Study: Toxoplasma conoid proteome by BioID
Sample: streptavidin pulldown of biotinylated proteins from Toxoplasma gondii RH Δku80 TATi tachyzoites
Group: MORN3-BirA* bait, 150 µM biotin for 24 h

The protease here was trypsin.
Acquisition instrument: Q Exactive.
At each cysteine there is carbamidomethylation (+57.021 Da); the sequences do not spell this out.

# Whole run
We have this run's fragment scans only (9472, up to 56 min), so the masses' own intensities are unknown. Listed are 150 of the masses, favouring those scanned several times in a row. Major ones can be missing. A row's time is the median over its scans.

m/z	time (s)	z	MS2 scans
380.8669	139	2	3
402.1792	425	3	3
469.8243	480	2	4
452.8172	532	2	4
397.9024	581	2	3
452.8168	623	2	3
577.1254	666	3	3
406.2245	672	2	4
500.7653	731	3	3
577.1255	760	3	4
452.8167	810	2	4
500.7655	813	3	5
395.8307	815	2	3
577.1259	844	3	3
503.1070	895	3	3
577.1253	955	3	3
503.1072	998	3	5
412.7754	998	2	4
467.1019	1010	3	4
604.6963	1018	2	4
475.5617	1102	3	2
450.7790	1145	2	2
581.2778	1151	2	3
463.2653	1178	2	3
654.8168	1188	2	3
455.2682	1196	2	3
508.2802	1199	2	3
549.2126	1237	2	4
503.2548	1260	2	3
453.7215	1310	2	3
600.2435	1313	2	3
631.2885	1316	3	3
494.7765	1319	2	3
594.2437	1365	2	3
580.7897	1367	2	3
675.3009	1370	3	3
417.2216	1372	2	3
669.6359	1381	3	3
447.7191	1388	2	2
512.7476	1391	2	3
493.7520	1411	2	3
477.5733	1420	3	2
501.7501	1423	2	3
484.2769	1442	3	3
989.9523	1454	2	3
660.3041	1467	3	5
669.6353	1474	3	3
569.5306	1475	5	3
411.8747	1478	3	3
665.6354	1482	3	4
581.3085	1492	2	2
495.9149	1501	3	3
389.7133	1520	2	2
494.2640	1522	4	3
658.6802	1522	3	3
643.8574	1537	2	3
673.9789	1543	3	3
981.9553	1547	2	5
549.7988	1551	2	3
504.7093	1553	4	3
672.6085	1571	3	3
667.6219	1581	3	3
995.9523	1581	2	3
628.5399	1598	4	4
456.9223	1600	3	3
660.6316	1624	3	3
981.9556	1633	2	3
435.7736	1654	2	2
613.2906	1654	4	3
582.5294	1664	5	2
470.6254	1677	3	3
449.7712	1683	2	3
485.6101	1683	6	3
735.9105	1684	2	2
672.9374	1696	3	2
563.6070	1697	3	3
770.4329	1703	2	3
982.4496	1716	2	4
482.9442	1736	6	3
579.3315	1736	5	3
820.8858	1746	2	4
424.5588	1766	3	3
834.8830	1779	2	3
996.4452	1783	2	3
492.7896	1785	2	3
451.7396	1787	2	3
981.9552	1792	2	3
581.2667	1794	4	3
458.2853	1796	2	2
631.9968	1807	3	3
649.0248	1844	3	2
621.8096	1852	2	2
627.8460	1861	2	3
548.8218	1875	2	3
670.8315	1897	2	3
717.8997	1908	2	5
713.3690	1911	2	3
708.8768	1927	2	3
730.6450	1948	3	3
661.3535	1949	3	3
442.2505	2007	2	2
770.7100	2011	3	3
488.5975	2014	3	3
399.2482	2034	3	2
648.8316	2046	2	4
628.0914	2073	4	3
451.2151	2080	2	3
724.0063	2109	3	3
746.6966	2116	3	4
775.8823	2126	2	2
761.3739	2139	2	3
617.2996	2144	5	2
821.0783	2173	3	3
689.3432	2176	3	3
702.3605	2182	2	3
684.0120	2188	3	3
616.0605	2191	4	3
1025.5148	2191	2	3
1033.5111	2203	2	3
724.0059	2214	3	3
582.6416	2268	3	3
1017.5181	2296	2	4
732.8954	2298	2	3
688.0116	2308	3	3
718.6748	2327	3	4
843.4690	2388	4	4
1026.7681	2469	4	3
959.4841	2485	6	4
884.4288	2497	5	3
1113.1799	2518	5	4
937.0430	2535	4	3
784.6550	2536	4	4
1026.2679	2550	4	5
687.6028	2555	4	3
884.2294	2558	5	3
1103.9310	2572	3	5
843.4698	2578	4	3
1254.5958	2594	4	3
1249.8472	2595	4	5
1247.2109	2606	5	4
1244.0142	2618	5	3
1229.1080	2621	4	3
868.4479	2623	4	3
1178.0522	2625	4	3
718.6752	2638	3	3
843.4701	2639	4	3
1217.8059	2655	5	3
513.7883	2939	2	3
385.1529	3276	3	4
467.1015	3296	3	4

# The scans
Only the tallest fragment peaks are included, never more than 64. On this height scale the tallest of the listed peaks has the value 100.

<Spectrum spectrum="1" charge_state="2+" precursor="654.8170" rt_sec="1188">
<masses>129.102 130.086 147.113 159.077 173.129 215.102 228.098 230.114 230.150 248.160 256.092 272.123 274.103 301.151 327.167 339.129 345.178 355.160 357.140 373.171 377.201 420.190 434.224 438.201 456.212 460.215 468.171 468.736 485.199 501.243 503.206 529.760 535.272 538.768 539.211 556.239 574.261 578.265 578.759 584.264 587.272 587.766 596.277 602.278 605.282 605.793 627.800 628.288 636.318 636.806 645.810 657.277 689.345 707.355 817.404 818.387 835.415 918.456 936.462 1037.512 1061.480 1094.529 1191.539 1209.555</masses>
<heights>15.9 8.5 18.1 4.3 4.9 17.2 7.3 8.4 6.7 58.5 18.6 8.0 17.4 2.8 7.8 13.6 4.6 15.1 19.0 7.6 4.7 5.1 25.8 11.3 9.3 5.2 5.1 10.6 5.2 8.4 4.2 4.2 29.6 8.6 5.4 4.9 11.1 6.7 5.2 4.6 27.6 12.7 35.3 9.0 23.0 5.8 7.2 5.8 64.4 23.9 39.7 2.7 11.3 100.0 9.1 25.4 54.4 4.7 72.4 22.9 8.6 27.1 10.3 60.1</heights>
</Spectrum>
Best candidate: VN(+0.98)GTTQATTGETK
P(correct): 0.99
Alternatives: none close
Source protein: Uncharacterized protein (BN1205_020040, B9PIE6)
Fragment annotation: 129.102 is y1-H2O, 130.086 is y1-NH3, 147.113 is y1, 159.077 is int. GT, 215.102 is b2, 230.114 is int. TQ, 230.150 is y2-H2O, 248.160 is y2, 256.092 is int. N(+0.98)GT-H2O, 272.123 is b3, 274.103 is int. N(+0.98)GT, 301.151 is int. TQA, 345.178 is y7-H2O++, 355.160 is b4-H2O, 373.171 is b4, 377.201 is y3, 434.224 is y4, 456.212 is b5-H2O, 468.736 is y9++, 535.272 is y5, 538.768 is y11-H2O++, 584.264 is b6-H2O, 596.277 is y12-H2O++, 602.278 is b6, 605.282 is y12++, 636.318 is y6, 645.810 is parent-H2O++, 689.345 is y7-H2O, 707.355 is y7, 817.404 is y8-H2O, 818.387 is y8-NH3, 835.415 is y8, 918.456 is y9-H2O, 936.462 is y9, 1037.512 is y10, 1061.480 is b11, 1094.529 is y11, 1191.539 is y12-H2O, 1209.555 is y12

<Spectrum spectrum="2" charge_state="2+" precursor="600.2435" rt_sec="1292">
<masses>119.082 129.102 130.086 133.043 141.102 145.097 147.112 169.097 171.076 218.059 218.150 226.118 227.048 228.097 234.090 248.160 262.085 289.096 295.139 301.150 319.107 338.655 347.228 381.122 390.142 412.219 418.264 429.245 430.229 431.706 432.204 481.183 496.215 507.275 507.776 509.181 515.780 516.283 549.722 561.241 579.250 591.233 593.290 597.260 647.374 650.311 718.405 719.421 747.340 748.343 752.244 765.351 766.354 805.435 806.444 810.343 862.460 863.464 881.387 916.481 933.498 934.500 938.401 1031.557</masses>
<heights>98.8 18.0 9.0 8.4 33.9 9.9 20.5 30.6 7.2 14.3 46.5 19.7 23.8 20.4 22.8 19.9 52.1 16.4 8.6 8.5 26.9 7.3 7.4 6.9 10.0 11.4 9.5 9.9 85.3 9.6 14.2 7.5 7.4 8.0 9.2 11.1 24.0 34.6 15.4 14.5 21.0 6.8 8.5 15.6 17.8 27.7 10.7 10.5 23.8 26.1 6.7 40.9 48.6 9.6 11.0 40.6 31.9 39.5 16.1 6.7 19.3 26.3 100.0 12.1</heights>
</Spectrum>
Best candidate: TCGACGYPN(+0.98)AK
P(correct): 0.99
Alternatives: none close
Source protein: Ribosomal protein L37 (BN1205_092280, B9PNJ9)
Fragment annotation: 129.102 is y1-H2O, 130.086 is y1-NH3, 133.043 is immonium C(cam), 147.112 is y1, 218.150 is y2, 234.090 is a2, 262.085 is b2, 289.096 is int. CGA, 319.107 is b3, 381.122 is int. CGY, 390.142 is b4, 412.219 is y4-H2O, 430.229 is y4, 549.722 is y10++, 591.233 is parent-H2O++, 593.290 is y5, 650.311 is y6, 752.244 is b7-H2O, 810.343 is y7, 881.387 is y8, 938.401 is y9

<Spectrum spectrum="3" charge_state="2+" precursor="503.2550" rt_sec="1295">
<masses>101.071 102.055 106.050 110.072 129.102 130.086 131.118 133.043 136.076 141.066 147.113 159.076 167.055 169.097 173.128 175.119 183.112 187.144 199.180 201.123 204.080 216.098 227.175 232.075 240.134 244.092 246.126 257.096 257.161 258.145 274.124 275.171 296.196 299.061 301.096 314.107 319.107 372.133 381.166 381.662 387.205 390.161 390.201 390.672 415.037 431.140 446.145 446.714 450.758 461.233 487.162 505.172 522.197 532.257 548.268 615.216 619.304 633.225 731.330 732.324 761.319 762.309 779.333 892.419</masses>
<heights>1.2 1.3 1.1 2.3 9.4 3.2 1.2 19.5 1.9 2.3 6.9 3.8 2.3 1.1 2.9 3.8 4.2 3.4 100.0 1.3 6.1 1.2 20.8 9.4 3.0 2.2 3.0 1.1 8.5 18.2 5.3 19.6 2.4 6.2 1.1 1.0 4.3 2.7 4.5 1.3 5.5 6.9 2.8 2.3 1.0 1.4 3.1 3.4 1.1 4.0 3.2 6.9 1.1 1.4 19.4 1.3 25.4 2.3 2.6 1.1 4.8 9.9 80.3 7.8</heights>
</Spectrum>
Best candidate: LICASADQK
P(correct): 0.99
Alternatives: none close
Source protein: Eukaryotic translation initiation factor 3 subunit I (BN1205_083580, B9PTM0)
Fragment annotation: 101.071 is immonium Q, 129.102 is y1-H2O, 130.086 is y1-NH3, 133.043 is immonium C(cam), 141.066 is int. AS-H2O, 147.113 is y1, 159.076 is int. AS, 199.180 is a2, 204.080 is int. CA-CO, 216.098 is int. DQ-CO, 227.175 is b2, 232.075 is int. CA, 244.092 is int. DQ, 246.126 is int. IC-CO, 257.161 is y2-H2O, 258.145 is y2-NH3, 274.124 is int. IC, 275.171 is y2, 301.096 is int. CAS-H2O, 319.107 is int. CAS, 381.166 is y7-H2O++, 381.662 is y7-NH3++, 387.205 is b3, 390.201 is y3, 446.714 is y8++, 461.233 is y4, 548.268 is y5, 619.304 is y6, 761.319 is y7-H2O, 762.309 is y7-NH3, 779.333 is y7, 892.419 is y8

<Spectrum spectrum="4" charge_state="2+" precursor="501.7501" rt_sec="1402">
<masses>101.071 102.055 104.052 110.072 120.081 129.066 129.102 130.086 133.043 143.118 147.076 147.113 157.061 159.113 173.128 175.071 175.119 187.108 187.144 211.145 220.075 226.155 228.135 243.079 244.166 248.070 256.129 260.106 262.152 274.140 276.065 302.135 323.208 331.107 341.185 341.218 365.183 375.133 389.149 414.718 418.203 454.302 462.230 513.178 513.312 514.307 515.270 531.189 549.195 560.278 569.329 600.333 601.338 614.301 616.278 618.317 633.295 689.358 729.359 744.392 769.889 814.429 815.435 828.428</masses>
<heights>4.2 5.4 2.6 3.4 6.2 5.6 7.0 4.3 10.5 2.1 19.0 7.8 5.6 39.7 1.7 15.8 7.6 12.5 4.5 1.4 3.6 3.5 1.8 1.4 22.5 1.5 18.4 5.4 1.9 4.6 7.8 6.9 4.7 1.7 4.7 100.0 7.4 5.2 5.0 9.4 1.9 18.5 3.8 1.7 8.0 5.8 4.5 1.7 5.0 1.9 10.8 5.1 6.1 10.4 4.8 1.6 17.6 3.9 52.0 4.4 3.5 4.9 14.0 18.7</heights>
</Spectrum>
Best candidate: SSVCDIPPK
P(correct): 0.99
Alternatives: none close
Source protein: Tubulin beta chain (P10878)
Fragment annotation: 129.102 is y1-H2O, 130.086 is y1-NH3, 133.043 is immonium C(cam), 147.076 is a2, 147.113 is y1, 157.061 is b2-H2O, 159.113 is int. SV-CO, 175.071 is b2, 187.108 is int. SV, 211.145 is int. IP, 226.155 is y2-H2O, 244.166 is y2, 248.070 is int. CD-CO, 256.129 is b3-H2O, 260.106 is int. VC, 274.140 is b3, 276.065 is int. CD, 323.208 is y3-H2O, 341.218 is y3, 365.183 is y6++, 375.133 is int. VCD, 389.149 is int. CDI, 414.718 is y7++, 454.302 is y4, 531.189 is b5-H2O, 549.195 is b5, 569.329 is y5, 729.359 is y6, 828.428 is y7

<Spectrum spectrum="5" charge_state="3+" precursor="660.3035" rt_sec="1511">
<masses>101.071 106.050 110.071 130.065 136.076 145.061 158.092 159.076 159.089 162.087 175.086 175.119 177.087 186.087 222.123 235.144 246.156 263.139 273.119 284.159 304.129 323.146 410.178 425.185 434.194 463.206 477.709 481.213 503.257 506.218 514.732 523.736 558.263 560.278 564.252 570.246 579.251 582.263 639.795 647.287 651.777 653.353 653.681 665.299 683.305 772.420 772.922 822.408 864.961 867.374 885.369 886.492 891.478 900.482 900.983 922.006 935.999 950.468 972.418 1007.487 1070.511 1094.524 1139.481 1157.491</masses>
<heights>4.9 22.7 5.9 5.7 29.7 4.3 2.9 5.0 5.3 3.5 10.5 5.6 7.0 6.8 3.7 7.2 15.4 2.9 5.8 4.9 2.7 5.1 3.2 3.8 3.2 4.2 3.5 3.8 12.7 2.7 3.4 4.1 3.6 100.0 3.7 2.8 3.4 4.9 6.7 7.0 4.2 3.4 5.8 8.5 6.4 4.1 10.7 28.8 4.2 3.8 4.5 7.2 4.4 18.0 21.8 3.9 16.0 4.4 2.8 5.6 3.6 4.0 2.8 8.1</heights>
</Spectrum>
Best candidate: NAHSATTW(+15.99)SGQYVGGAEAR
P(correct): 0.90
Alternatives: none close
Source protein: Streptavidin (P22629, Streptomyces avidinii), a common contaminant
Fragment annotation: 101.071 is immonium Q, 110.071 is immonium H, 136.076 is immonium Y, 145.061 is int. SG, 158.092 is a2, 159.076 is int. SA, 159.089 is immonium W, 175.119 is y1, 186.087 is b2, 235.144 is int. YV-CO, 246.156 is y2, 263.139 is int. YV, 273.119 is int. SGQ, 304.129 is int. TW(+15.99), 323.146 is b3, 410.178 is b4, 434.194 is b8-H2O++, 463.206 is b5-H2O, 477.709 is b9-H2O++, 481.213 is b5, 503.257 is y5, 506.218 is b10-H2O++, 560.278 is y6, 564.252 is b6-H2O, 570.246 is b11-H2O++, 579.251 is b11++, 582.263 is b6, 639.795 is y12-H2O++, 651.777 is b12-H2O++, 665.299 is b7-H2O, 683.305 is b7, 822.408 is y8, 867.374 is b17++, 950.468 is y9, 972.418 is b9, 1007.487 is y10, 1094.524 is y11, 1139.481 is b11-H2O, 1157.491 is b11

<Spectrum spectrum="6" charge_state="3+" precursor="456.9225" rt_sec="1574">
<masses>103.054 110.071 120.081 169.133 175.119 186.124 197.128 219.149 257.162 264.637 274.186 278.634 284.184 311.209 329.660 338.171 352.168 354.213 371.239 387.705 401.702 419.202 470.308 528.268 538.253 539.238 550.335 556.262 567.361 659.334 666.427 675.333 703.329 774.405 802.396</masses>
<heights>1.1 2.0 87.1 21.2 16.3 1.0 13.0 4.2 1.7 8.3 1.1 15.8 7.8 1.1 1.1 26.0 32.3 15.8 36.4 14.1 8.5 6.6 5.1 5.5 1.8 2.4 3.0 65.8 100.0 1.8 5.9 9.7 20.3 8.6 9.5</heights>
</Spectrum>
Best candidate: FRDHFVPVPVR
P(correct): 0.99
Alternatives: none close
Source protein: Alveolin domain containing intermediate filament IMC1 (BN1205_024030, A0A0F7V263)
Fragment annotation: 110.071 is immonium H, 120.081 is immonium F, 169.133 is int. VP-CO, 175.119 is y1, 186.124 is y3++, 197.128 is int. VP, 257.162 is y2-NH3, 274.186 is y2, 278.634 is b4++, 284.184 is y5++, 352.168 is b5++, 354.213 is y3-NH3, 371.239 is y3, 401.702 is b6++, 419.202 is b3, 470.308 is y4, 528.268 is a4, 538.253 is b4-H2O, 539.238 is b4-NH3, 550.335 is y5-NH3, 556.262 is b4, 567.361 is y5, 666.427 is y6, 675.333 is a5, 703.329 is b5, 774.405 is a6, 802.396 is b6

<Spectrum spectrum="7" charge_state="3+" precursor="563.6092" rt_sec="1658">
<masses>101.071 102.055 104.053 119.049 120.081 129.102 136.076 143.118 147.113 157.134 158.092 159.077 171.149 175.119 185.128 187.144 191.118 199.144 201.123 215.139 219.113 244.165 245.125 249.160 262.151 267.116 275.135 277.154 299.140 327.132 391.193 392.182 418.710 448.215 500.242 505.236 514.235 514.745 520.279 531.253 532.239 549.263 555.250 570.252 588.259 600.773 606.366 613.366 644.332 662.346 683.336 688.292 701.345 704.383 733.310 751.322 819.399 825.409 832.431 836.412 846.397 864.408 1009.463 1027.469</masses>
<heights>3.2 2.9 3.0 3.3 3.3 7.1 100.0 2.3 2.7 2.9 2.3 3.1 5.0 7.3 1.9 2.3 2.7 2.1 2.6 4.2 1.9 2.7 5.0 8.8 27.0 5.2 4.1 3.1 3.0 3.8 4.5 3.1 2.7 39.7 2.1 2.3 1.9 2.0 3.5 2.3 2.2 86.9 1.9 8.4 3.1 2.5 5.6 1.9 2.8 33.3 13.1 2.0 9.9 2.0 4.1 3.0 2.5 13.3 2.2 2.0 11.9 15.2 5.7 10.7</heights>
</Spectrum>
Best candidate: ESQKDIYYITGESR
P(correct): 0.99
Alternatives: none close
Source protein: Heat shock protein 90 (BN1205_082150, A0A0F7V6Y1)
Fragment annotation: 101.071 is immonium Q, 102.055 is a1, 136.076 is immonium Y, 158.092 is y1-NH3, 159.077 is int. TG, 175.119 is y1, 187.144 is int. IT-CO, 215.139 is int. IT, 245.125 is y2-NH3, 249.160 is int. IY-CO, 262.151 is y2, 275.135 is y5++, 277.154 is int. IY, 327.132 is b3-H2O, 391.193 is y3, 392.182 is int. DIY, 448.215 is y4, 505.236 is b8-H2O++, 514.235 is b8++, 520.279 is int. KDIY, 531.253 is y5-H2O, 532.239 is y5-NH3, 549.263 is y5, 570.252 is b5-H2O, 588.259 is b5, 644.332 is y6-H2O, 662.346 is y6, 683.336 is b6-H2O, 701.345 is b6, 825.409 is y7, 836.412 is a7, 846.397 is b7-H2O, 864.408 is b7, 1009.463 is b8-H2O, 1027.469 is b8

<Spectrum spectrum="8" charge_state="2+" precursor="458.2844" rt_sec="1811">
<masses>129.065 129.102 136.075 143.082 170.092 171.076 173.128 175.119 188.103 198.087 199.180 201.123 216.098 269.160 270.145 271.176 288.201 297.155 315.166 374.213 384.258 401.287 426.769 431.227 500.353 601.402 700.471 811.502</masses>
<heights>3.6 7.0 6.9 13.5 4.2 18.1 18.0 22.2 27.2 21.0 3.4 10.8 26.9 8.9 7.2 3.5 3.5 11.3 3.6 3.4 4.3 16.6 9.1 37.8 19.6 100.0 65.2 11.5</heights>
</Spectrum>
Best candidate: NTVTVLLR
P(correct): 0.99
Alternatives: none close
Source protein: T-complex protein 1 subunit delta (TGRH88_078930, A0A7J6K5G8)
Fragment annotation: 173.128 is int. TV-CO, 175.119 is y1, 188.103 is a2, 198.087 is b2-H2O, 201.123 is int. TV, 216.098 is b2, 271.176 is y2-NH3, 288.201 is y2, 297.155 is b3-H2O, 315.166 is b3, 384.258 is y3-NH3, 401.287 is y3, 500.353 is y4, 601.402 is y5, 700.471 is y6

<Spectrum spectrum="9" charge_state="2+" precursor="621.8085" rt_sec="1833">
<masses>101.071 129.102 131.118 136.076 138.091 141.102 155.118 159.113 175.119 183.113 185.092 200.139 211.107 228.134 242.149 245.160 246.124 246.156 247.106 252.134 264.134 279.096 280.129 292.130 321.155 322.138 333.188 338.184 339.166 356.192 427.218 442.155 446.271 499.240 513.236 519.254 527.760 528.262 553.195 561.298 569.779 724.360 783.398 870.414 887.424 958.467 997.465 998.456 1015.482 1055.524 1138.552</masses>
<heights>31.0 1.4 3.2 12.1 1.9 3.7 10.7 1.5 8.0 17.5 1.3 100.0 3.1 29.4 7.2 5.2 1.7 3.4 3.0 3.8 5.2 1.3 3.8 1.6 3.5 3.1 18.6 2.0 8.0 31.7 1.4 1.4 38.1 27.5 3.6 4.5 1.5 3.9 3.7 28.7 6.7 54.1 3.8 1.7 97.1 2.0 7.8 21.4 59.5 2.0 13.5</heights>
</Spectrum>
Best candidate: NLQYYDISAR
P(correct): 0.99
Alternatives: none close
Source protein: GTP-binding nuclear protein (TGVEG_248340, A0A125YV47)
Fragment annotation: 101.071 is immonium Q, 136.076 is immonium Y, 175.119 is y1, 200.139 is a2, 211.107 is b2-NH3, 228.134 is b2, 242.149 is int. LQ, 246.156 is y2, 264.134 is int. QY-CO, 279.096 is int. YD, 292.130 is int. QY, 333.188 is y3, 338.184 is b3-H2O, 339.166 is b3-NH3, 356.192 is b3, 446.271 is y4, 499.240 is y8-H2O++, 519.254 is b4, 561.298 is y5, 724.360 is y6, 887.424 is y7, 997.465 is b8, 998.456 is y8-NH3, 1015.482 is y8

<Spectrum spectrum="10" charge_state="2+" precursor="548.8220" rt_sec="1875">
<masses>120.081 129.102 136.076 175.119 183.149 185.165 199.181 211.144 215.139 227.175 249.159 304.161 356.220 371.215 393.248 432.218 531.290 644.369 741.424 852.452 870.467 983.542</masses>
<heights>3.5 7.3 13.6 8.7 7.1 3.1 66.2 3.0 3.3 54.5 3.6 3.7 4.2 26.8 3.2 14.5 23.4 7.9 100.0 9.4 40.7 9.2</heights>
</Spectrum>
Best candidate: ILEPLVQER
P(correct): 0.99
Alternatives: none close
Source protein: Alveolin domain containing intermediate filament IMC4 (BN1205_024040, A0A0F7UX90)
Fragment annotation: 175.119 is y1, 183.149 is int. PL-CO, 199.181 is a2, 211.144 is int. PL, 227.175 is b2, 304.161 is y2, 356.220 is b3, 371.215 is y6++, 432.218 is y3, 531.290 is y4, 644.369 is y5, 741.424 is y6, 852.452 is y7-H2O, 870.467 is y7, 983.542 is y8

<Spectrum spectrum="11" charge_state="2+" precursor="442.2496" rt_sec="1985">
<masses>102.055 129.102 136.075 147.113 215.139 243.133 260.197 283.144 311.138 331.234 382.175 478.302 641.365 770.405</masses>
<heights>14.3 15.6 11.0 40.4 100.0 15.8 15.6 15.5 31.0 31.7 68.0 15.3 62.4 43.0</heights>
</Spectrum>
Best candidate: LEYFALK
P(correct): 0.99
Alternatives: none close
Source protein: a variant or close relative of Polymorphic pseudokinase ROP5 (ROP5, F2YGR7)
Fragment annotation: 102.055 is immonium E, 129.102 is y1-H2O, 136.075 is immonium Y, 147.113 is y1, 215.139 is a2, 243.133 is b2, 260.197 is y2, 283.144 is int. YF-CO, 311.138 is int. YF, 331.234 is y3, 382.175 is int. YFA, 478.302 is y4, 641.365 is y5, 770.405 is y6

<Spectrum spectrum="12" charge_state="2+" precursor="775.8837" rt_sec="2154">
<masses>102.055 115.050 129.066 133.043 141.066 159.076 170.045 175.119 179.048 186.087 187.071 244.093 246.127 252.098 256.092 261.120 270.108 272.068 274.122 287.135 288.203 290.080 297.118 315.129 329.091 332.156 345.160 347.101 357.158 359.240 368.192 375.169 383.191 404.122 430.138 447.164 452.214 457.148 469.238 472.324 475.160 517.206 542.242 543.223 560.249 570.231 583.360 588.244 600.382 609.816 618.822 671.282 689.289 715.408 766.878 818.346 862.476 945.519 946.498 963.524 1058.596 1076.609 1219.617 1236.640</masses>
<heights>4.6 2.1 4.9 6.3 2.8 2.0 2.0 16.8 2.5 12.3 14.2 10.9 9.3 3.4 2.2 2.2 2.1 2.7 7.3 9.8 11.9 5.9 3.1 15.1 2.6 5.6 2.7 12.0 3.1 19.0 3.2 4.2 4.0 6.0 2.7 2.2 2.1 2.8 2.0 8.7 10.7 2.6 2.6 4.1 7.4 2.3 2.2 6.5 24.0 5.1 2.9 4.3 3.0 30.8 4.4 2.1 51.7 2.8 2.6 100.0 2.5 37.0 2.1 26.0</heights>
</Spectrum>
Best candidate: AGGECLTFDQLALR
P(correct): 0.99
Alternatives: none close
Source protein: 60S ribosomal protein L18, putative (BN1205_007800, B6KV50)
Fragment annotation: 102.055 is immonium E, 115.050 is int. GG, 129.066 is b2, 133.043 is immonium C(cam), 159.076 is int. GE-CO, 175.119 is y1, 186.087 is b3, 187.071 is int. GE, 244.093 is int. DQ, 246.127 is int. CL-CO, 272.068 is int. EC-H2O, 274.122 is int. CL, 287.135 is a4, 288.203 is y2, 290.080 is int. EC, 297.118 is b4-H2O, 315.129 is b4, 329.091 is int. GEC-H2O, 347.101 is int. GEC, 357.158 is int. CLT-H2O, 359.240 is y3, 375.169 is int. CLT, 404.122 is int. GGEC, 447.164 is a5, 457.148 is b5-H2O, 472.324 is y4, 475.160 is b5, 560.249 is a6, 570.231 is b6-H2O, 583.360 is y5-NH3, 588.244 is b6, 600.382 is y5, 609.816 is y10-H2O++, 618.822 is y10++, 671.282 is b7-H2O, 689.289 is b7, 715.408 is y6, 766.878 is parent-H2O++, 818.346 is b8-H2O, 862.476 is y7, 945.519 is y8-H2O, 946.498 is y8-NH3, 963.524 is y8, 1058.596 is y9-H2O, 1076.609 is y9, 1219.617 is y10-NH3, 1236.640 is y10

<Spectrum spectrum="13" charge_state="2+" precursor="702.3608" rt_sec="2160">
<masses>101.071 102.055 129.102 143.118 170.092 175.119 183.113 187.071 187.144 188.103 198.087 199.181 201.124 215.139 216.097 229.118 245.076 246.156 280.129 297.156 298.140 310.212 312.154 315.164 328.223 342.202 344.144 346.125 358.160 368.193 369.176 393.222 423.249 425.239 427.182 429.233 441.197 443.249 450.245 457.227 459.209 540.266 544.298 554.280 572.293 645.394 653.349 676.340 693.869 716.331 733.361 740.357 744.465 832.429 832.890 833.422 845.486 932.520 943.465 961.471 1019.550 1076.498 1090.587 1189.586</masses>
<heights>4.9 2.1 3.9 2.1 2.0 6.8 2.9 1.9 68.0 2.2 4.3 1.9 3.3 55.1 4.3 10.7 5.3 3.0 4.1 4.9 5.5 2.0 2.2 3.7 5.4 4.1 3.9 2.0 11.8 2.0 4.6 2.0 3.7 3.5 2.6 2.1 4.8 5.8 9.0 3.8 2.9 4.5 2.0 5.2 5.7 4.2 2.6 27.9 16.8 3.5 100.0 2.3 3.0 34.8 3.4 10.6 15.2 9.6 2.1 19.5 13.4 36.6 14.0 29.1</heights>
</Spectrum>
Best candidate: TLLDEVGPEGFAR
P(correct): 0.99
Alternatives: none close
Source protein: pyruvate carboxylase (TGRH88_026910, A0A7J6K8Z0)
Fragment annotation: 102.055 is immonium E, 175.119 is y1, 187.071 is int. EG, 187.144 is a2, 201.124 is int. LD-CO, 215.139 is b2, 229.118 is int. LD, 245.076 is int. DE, 246.156 is y2, 310.212 is b3-H2O, 328.223 is b3, 342.202 is int. LLD, 344.144 is int. DEV, 358.160 is int. LDE, 393.222 is y3, 425.239 is b4-H2O, 443.249 is b4, 450.245 is y4, 457.227 is int. LDEV, 544.298 is a5, 554.280 is b5-H2O, 572.293 is b5, 653.349 is b6-H2O, 676.340 is y6, 716.331 is y7-NH3, 733.361 is y7, 832.429 is y8, 943.465 is y9-H2O, 961.471 is y9, 1076.498 is y10, 1189.586 is y11

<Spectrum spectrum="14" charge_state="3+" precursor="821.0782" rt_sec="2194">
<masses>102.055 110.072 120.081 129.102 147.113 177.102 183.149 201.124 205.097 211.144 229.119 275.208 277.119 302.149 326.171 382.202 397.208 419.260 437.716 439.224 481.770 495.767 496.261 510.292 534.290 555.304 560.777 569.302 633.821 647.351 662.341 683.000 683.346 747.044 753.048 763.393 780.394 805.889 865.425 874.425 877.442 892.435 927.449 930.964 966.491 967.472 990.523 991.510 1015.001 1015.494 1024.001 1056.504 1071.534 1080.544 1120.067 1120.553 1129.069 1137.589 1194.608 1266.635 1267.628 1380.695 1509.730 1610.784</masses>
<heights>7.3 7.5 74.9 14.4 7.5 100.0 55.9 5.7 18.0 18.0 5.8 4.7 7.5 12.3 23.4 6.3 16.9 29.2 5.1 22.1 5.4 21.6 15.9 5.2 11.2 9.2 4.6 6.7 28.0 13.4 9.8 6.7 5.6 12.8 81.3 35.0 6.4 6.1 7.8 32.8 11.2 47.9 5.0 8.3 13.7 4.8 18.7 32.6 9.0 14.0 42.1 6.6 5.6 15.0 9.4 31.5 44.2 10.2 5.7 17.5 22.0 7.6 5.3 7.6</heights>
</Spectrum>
Best candidate: GFPIDALHTELFEVETQDGSKK
P(correct): 0.99
Alternatives: none close
Source protein: Acetyl-CoA carboxylase ACC1 (TGRH88_000360, A0A7J6KFZ0)
Fragment annotation: 102.055 is immonium E, 110.072 is immonium H, 120.081 is immonium F, 129.102 is y1-H2O, 147.113 is y1, 177.102 is a2, 183.149 is int. PI-CO, 201.124 is int. ID-CO, 205.097 is b2, 211.144 is int. PI, 229.119 is int. ID, 275.208 is y2, 277.119 is int. FE, 302.149 is b3, 326.171 is int. PID, 382.202 is y7++, 397.208 is int. PIDA, 419.260 is y4, 437.716 is y8-H2O++, 496.261 is y9++, 510.292 is int. PIDAL, 534.290 is y5, 560.777 is y10++, 647.351 is int. PIDALH, 662.341 is y6, 753.048 is y20+++, 763.393 is y7, 805.889 is y14++, 865.425 is y15-H2O++, 874.425 is y15++, 892.435 is y8, 930.964 is y16++, 966.491 is y17++, 991.510 is y9, 1015.001 is y18-H2O++, 1015.494 is y18-NH3++, 1024.001 is y18++, 1071.534 is y19-H2O++, 1080.544 is y19++, 1120.067 is y20-H2O++, 1120.553 is y10, 1129.069 is y20++, 1194.608 is b11, 1267.628 is y11, 1380.695 is y12, 1509.730 is y13, 1610.784 is y14

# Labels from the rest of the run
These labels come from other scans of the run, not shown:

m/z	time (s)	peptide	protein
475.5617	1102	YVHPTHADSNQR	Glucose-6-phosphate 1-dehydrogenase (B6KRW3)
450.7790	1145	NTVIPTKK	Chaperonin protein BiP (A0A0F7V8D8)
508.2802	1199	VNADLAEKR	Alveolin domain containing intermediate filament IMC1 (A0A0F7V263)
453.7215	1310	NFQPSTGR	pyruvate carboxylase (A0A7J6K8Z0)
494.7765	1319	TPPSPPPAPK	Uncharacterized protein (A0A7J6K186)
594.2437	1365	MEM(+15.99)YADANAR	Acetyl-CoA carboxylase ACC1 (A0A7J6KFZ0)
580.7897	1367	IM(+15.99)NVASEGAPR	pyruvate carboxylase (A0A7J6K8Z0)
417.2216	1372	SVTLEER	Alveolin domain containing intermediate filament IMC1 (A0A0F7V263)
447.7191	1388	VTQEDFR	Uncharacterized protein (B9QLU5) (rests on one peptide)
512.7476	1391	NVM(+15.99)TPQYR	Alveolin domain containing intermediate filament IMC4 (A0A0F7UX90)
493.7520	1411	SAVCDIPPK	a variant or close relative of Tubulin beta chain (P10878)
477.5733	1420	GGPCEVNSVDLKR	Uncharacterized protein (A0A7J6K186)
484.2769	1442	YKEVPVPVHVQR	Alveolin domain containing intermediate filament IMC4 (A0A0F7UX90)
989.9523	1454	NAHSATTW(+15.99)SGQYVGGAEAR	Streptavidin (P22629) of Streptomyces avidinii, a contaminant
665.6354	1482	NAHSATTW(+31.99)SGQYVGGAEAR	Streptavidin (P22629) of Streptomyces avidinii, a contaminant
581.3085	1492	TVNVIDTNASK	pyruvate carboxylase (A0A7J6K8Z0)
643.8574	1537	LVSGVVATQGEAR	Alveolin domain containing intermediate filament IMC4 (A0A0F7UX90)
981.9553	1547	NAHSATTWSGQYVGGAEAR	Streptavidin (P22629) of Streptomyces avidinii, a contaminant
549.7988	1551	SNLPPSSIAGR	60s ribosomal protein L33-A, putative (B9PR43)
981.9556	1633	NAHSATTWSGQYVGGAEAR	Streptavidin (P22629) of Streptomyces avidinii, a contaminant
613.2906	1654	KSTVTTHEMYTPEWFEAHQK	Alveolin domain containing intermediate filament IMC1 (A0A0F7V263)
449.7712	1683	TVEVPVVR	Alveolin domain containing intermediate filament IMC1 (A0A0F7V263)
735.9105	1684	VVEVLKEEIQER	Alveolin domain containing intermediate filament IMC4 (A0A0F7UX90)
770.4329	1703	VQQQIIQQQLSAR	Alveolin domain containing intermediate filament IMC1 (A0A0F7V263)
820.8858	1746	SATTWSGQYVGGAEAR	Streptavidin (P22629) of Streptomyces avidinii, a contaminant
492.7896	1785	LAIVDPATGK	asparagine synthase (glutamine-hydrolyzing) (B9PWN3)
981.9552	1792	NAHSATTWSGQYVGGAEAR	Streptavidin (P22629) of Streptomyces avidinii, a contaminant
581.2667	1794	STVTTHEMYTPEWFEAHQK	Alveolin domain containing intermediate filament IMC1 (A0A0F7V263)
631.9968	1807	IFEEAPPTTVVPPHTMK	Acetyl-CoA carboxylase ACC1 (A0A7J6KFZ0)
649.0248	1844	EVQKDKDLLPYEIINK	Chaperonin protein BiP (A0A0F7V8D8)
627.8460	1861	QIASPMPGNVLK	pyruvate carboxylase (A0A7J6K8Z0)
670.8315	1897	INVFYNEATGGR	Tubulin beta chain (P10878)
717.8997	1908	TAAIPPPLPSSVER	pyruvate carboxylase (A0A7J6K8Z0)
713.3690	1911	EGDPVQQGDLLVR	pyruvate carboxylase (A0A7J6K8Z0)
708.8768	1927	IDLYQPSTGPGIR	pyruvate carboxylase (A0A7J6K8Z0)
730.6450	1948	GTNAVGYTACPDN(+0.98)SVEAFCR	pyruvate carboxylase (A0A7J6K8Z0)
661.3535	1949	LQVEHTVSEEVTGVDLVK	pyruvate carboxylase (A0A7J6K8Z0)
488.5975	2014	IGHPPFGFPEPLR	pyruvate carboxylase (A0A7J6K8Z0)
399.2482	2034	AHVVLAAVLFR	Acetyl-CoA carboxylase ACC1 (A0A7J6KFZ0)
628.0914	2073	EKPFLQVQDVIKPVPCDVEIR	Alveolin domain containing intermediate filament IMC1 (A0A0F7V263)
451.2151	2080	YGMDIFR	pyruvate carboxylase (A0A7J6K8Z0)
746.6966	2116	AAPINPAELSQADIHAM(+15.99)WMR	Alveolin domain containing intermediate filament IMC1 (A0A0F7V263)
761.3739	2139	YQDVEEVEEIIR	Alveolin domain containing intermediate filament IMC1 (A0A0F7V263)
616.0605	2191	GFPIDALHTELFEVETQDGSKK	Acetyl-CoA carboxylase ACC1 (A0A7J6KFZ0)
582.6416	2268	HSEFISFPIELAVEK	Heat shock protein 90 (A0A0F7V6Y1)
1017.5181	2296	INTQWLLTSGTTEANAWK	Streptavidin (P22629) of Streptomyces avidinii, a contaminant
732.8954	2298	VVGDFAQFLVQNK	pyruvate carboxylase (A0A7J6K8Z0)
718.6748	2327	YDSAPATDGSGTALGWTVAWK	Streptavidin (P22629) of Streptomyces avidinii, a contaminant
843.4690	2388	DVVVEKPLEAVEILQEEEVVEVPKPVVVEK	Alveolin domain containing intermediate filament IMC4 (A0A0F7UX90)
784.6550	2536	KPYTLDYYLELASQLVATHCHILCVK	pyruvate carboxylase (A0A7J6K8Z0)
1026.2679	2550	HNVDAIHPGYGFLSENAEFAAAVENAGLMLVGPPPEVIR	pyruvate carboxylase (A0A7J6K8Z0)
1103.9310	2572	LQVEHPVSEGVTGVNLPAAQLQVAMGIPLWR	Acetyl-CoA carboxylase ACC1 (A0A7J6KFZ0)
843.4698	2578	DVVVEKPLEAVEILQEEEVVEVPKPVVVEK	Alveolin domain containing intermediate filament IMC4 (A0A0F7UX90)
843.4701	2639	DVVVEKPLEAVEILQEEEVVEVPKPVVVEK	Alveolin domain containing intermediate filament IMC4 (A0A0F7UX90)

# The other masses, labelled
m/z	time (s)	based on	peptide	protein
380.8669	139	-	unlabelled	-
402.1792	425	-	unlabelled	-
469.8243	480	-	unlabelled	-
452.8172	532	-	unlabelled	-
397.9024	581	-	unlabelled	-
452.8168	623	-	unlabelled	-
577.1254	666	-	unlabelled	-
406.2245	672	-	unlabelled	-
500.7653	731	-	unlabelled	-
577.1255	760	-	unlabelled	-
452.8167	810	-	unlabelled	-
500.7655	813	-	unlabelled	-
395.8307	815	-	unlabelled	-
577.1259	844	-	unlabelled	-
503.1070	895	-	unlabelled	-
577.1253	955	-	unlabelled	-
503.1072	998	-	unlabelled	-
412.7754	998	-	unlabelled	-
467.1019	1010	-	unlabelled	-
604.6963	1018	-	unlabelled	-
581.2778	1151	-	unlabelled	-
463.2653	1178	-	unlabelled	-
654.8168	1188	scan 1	VN(+0.98)GTTQATTGETK	Uncharacterized protein (B9PIE6)
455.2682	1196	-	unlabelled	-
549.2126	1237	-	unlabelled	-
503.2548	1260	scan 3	LICASADQK	Eukaryotic translation initiation factor 3 subunit I (B9PTM0)
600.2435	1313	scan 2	TCGACGYPN(+0.98)AK	Ribosomal protein L37 (B9PNJ9)
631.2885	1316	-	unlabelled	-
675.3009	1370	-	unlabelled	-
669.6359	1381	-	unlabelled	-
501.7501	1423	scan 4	SSVCDIPPK	Tubulin beta chain (P10878)
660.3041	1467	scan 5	NAHSATTW(+15.99)SGQYVGGAEAR	Streptavidin (P22629) of Streptomyces avidinii, a contaminant
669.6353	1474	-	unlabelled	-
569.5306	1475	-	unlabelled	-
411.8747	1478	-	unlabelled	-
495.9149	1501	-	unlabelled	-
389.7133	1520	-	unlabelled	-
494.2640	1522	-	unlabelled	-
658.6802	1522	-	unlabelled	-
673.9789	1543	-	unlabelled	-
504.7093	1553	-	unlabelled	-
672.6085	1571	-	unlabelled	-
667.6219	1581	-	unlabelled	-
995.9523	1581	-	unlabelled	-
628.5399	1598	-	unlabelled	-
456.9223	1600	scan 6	FRDHFVPVPVR	Alveolin domain containing intermediate filament IMC1 (A0A0F7V263)
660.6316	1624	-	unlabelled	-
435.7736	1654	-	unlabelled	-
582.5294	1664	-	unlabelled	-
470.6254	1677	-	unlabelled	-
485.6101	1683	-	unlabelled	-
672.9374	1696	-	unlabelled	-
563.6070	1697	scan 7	ESQKDIYYITGESR	Heat shock protein 90 (A0A0F7V6Y1)
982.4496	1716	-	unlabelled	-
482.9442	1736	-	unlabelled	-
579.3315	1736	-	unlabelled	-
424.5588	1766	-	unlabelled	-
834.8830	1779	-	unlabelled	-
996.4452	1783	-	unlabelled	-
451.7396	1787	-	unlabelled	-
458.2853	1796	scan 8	NTVTVLLR	T-complex protein 1 subunit delta (A0A7J6K5G8)
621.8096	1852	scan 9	NLQYYDISAR	GTP-binding nuclear protein (A0A125YV47)
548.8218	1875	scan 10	ILEPLVQER	Alveolin domain containing intermediate filament IMC4 (A0A0F7UX90)
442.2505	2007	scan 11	LEYFALK	a variant or close relative of ROP5
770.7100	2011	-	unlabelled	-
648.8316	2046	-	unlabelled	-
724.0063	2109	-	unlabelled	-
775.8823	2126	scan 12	AGGECLTFDQLALR	60S ribosomal protein L18, putative (B6KV50)
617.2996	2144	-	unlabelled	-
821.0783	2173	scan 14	GFPIDALHTELFEVETQDGSKK	Acetyl-CoA carboxylase ACC1 (A0A7J6KFZ0)
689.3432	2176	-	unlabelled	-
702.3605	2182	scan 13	TLLDEVGPEGFAR	pyruvate carboxylase (A0A7J6K8Z0)
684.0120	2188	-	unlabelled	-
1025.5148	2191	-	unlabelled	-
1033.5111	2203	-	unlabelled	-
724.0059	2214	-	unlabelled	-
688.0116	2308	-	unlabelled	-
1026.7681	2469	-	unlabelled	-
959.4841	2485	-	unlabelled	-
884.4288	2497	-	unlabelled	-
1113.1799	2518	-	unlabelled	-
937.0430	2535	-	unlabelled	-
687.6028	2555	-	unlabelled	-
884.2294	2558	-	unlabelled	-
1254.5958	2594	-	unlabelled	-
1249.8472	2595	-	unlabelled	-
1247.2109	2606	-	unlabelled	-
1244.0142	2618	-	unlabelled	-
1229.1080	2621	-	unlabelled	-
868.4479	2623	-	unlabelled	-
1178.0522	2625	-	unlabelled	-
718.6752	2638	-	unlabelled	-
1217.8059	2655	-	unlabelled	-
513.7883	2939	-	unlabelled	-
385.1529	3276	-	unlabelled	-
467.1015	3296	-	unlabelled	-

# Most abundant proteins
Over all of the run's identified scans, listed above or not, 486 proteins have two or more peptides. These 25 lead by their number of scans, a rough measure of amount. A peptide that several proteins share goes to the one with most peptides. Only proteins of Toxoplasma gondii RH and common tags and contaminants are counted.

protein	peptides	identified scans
Acetyl-CoA carboxylase ACC1 (TGRH88_000360, A0A7J6KFZ0)	162	297
pyruvate carboxylase (TGRH88_026910, A0A7J6K8Z0)	76	172
Streptavidin (P22629, Streptomyces avidinii), a common contaminant	31	172
Alveolin domain containing intermediate filament IMC1 (BN1205_024030, A0A0F7V263)	46	110
Acetyl-coA carboxylase ACC2 (TGRH88_058840, A0A7J6JU05)	81	86
Uncharacterized protein (TGRH88_050710, A0A7J6JX58)	67	81
Tubulin beta chain (P10878)	32	66
Uncharacterized protein (TGRH88_042110, A0A7J6K186)	38	53
Alveolin domain containing intermediate filament IMC14 (TGRH88_069790, A0A7J6K2R8)	30	49
Uncharacterized protein (TGRH88_074740, A0A7J6K3X5)	40	48
Alveolin domain containing intermediate filament IMC4 (BN1205_024040, A0A0F7UX90)	19	48
non-specific serine/threonine protein kinase (TGRH88_013870, A0A7J6KAC9)	39	44
Serine aminopeptidase S33 domain-containing protein (TGRH88_025620, A0A7J6KBG2)	34	44
Elongation factor 1-alpha (BN1205_013060, A0A0F7US18)	27	44
NLI interacting factor family phosphatase (TGRH88_036460, A0A7J6K769)	39	41
Actin (ACT1, P53476)	27	38
Putative anonymous antigen-1 (TGRH88_051880, A0A7J6JYP1)	34	36
Heat shock protein 90 (BN1205_082150, A0A0F7V6Y1)	32	36
Tubulin alpha chain (P10873)	20	36
Myosin F (TGRH88_065010, A0A7J6JWW4)	34	35
protein-serine/threonine phosphatase (TGRH88_076460, A0A7J6K4D9)	27	35
Rhoptry neck protein RON3 (TGRH88_043710, A0A7J6JZ28)	33	34
Uncharacterized protein (TGRH88_074240, A0A7J6K3S5)	32	34
RNA helicase (BN1205_001330, A0A0F7VFL4)	22	34
Uncharacterized protein (TGVEG_292950, V5B071)	32	32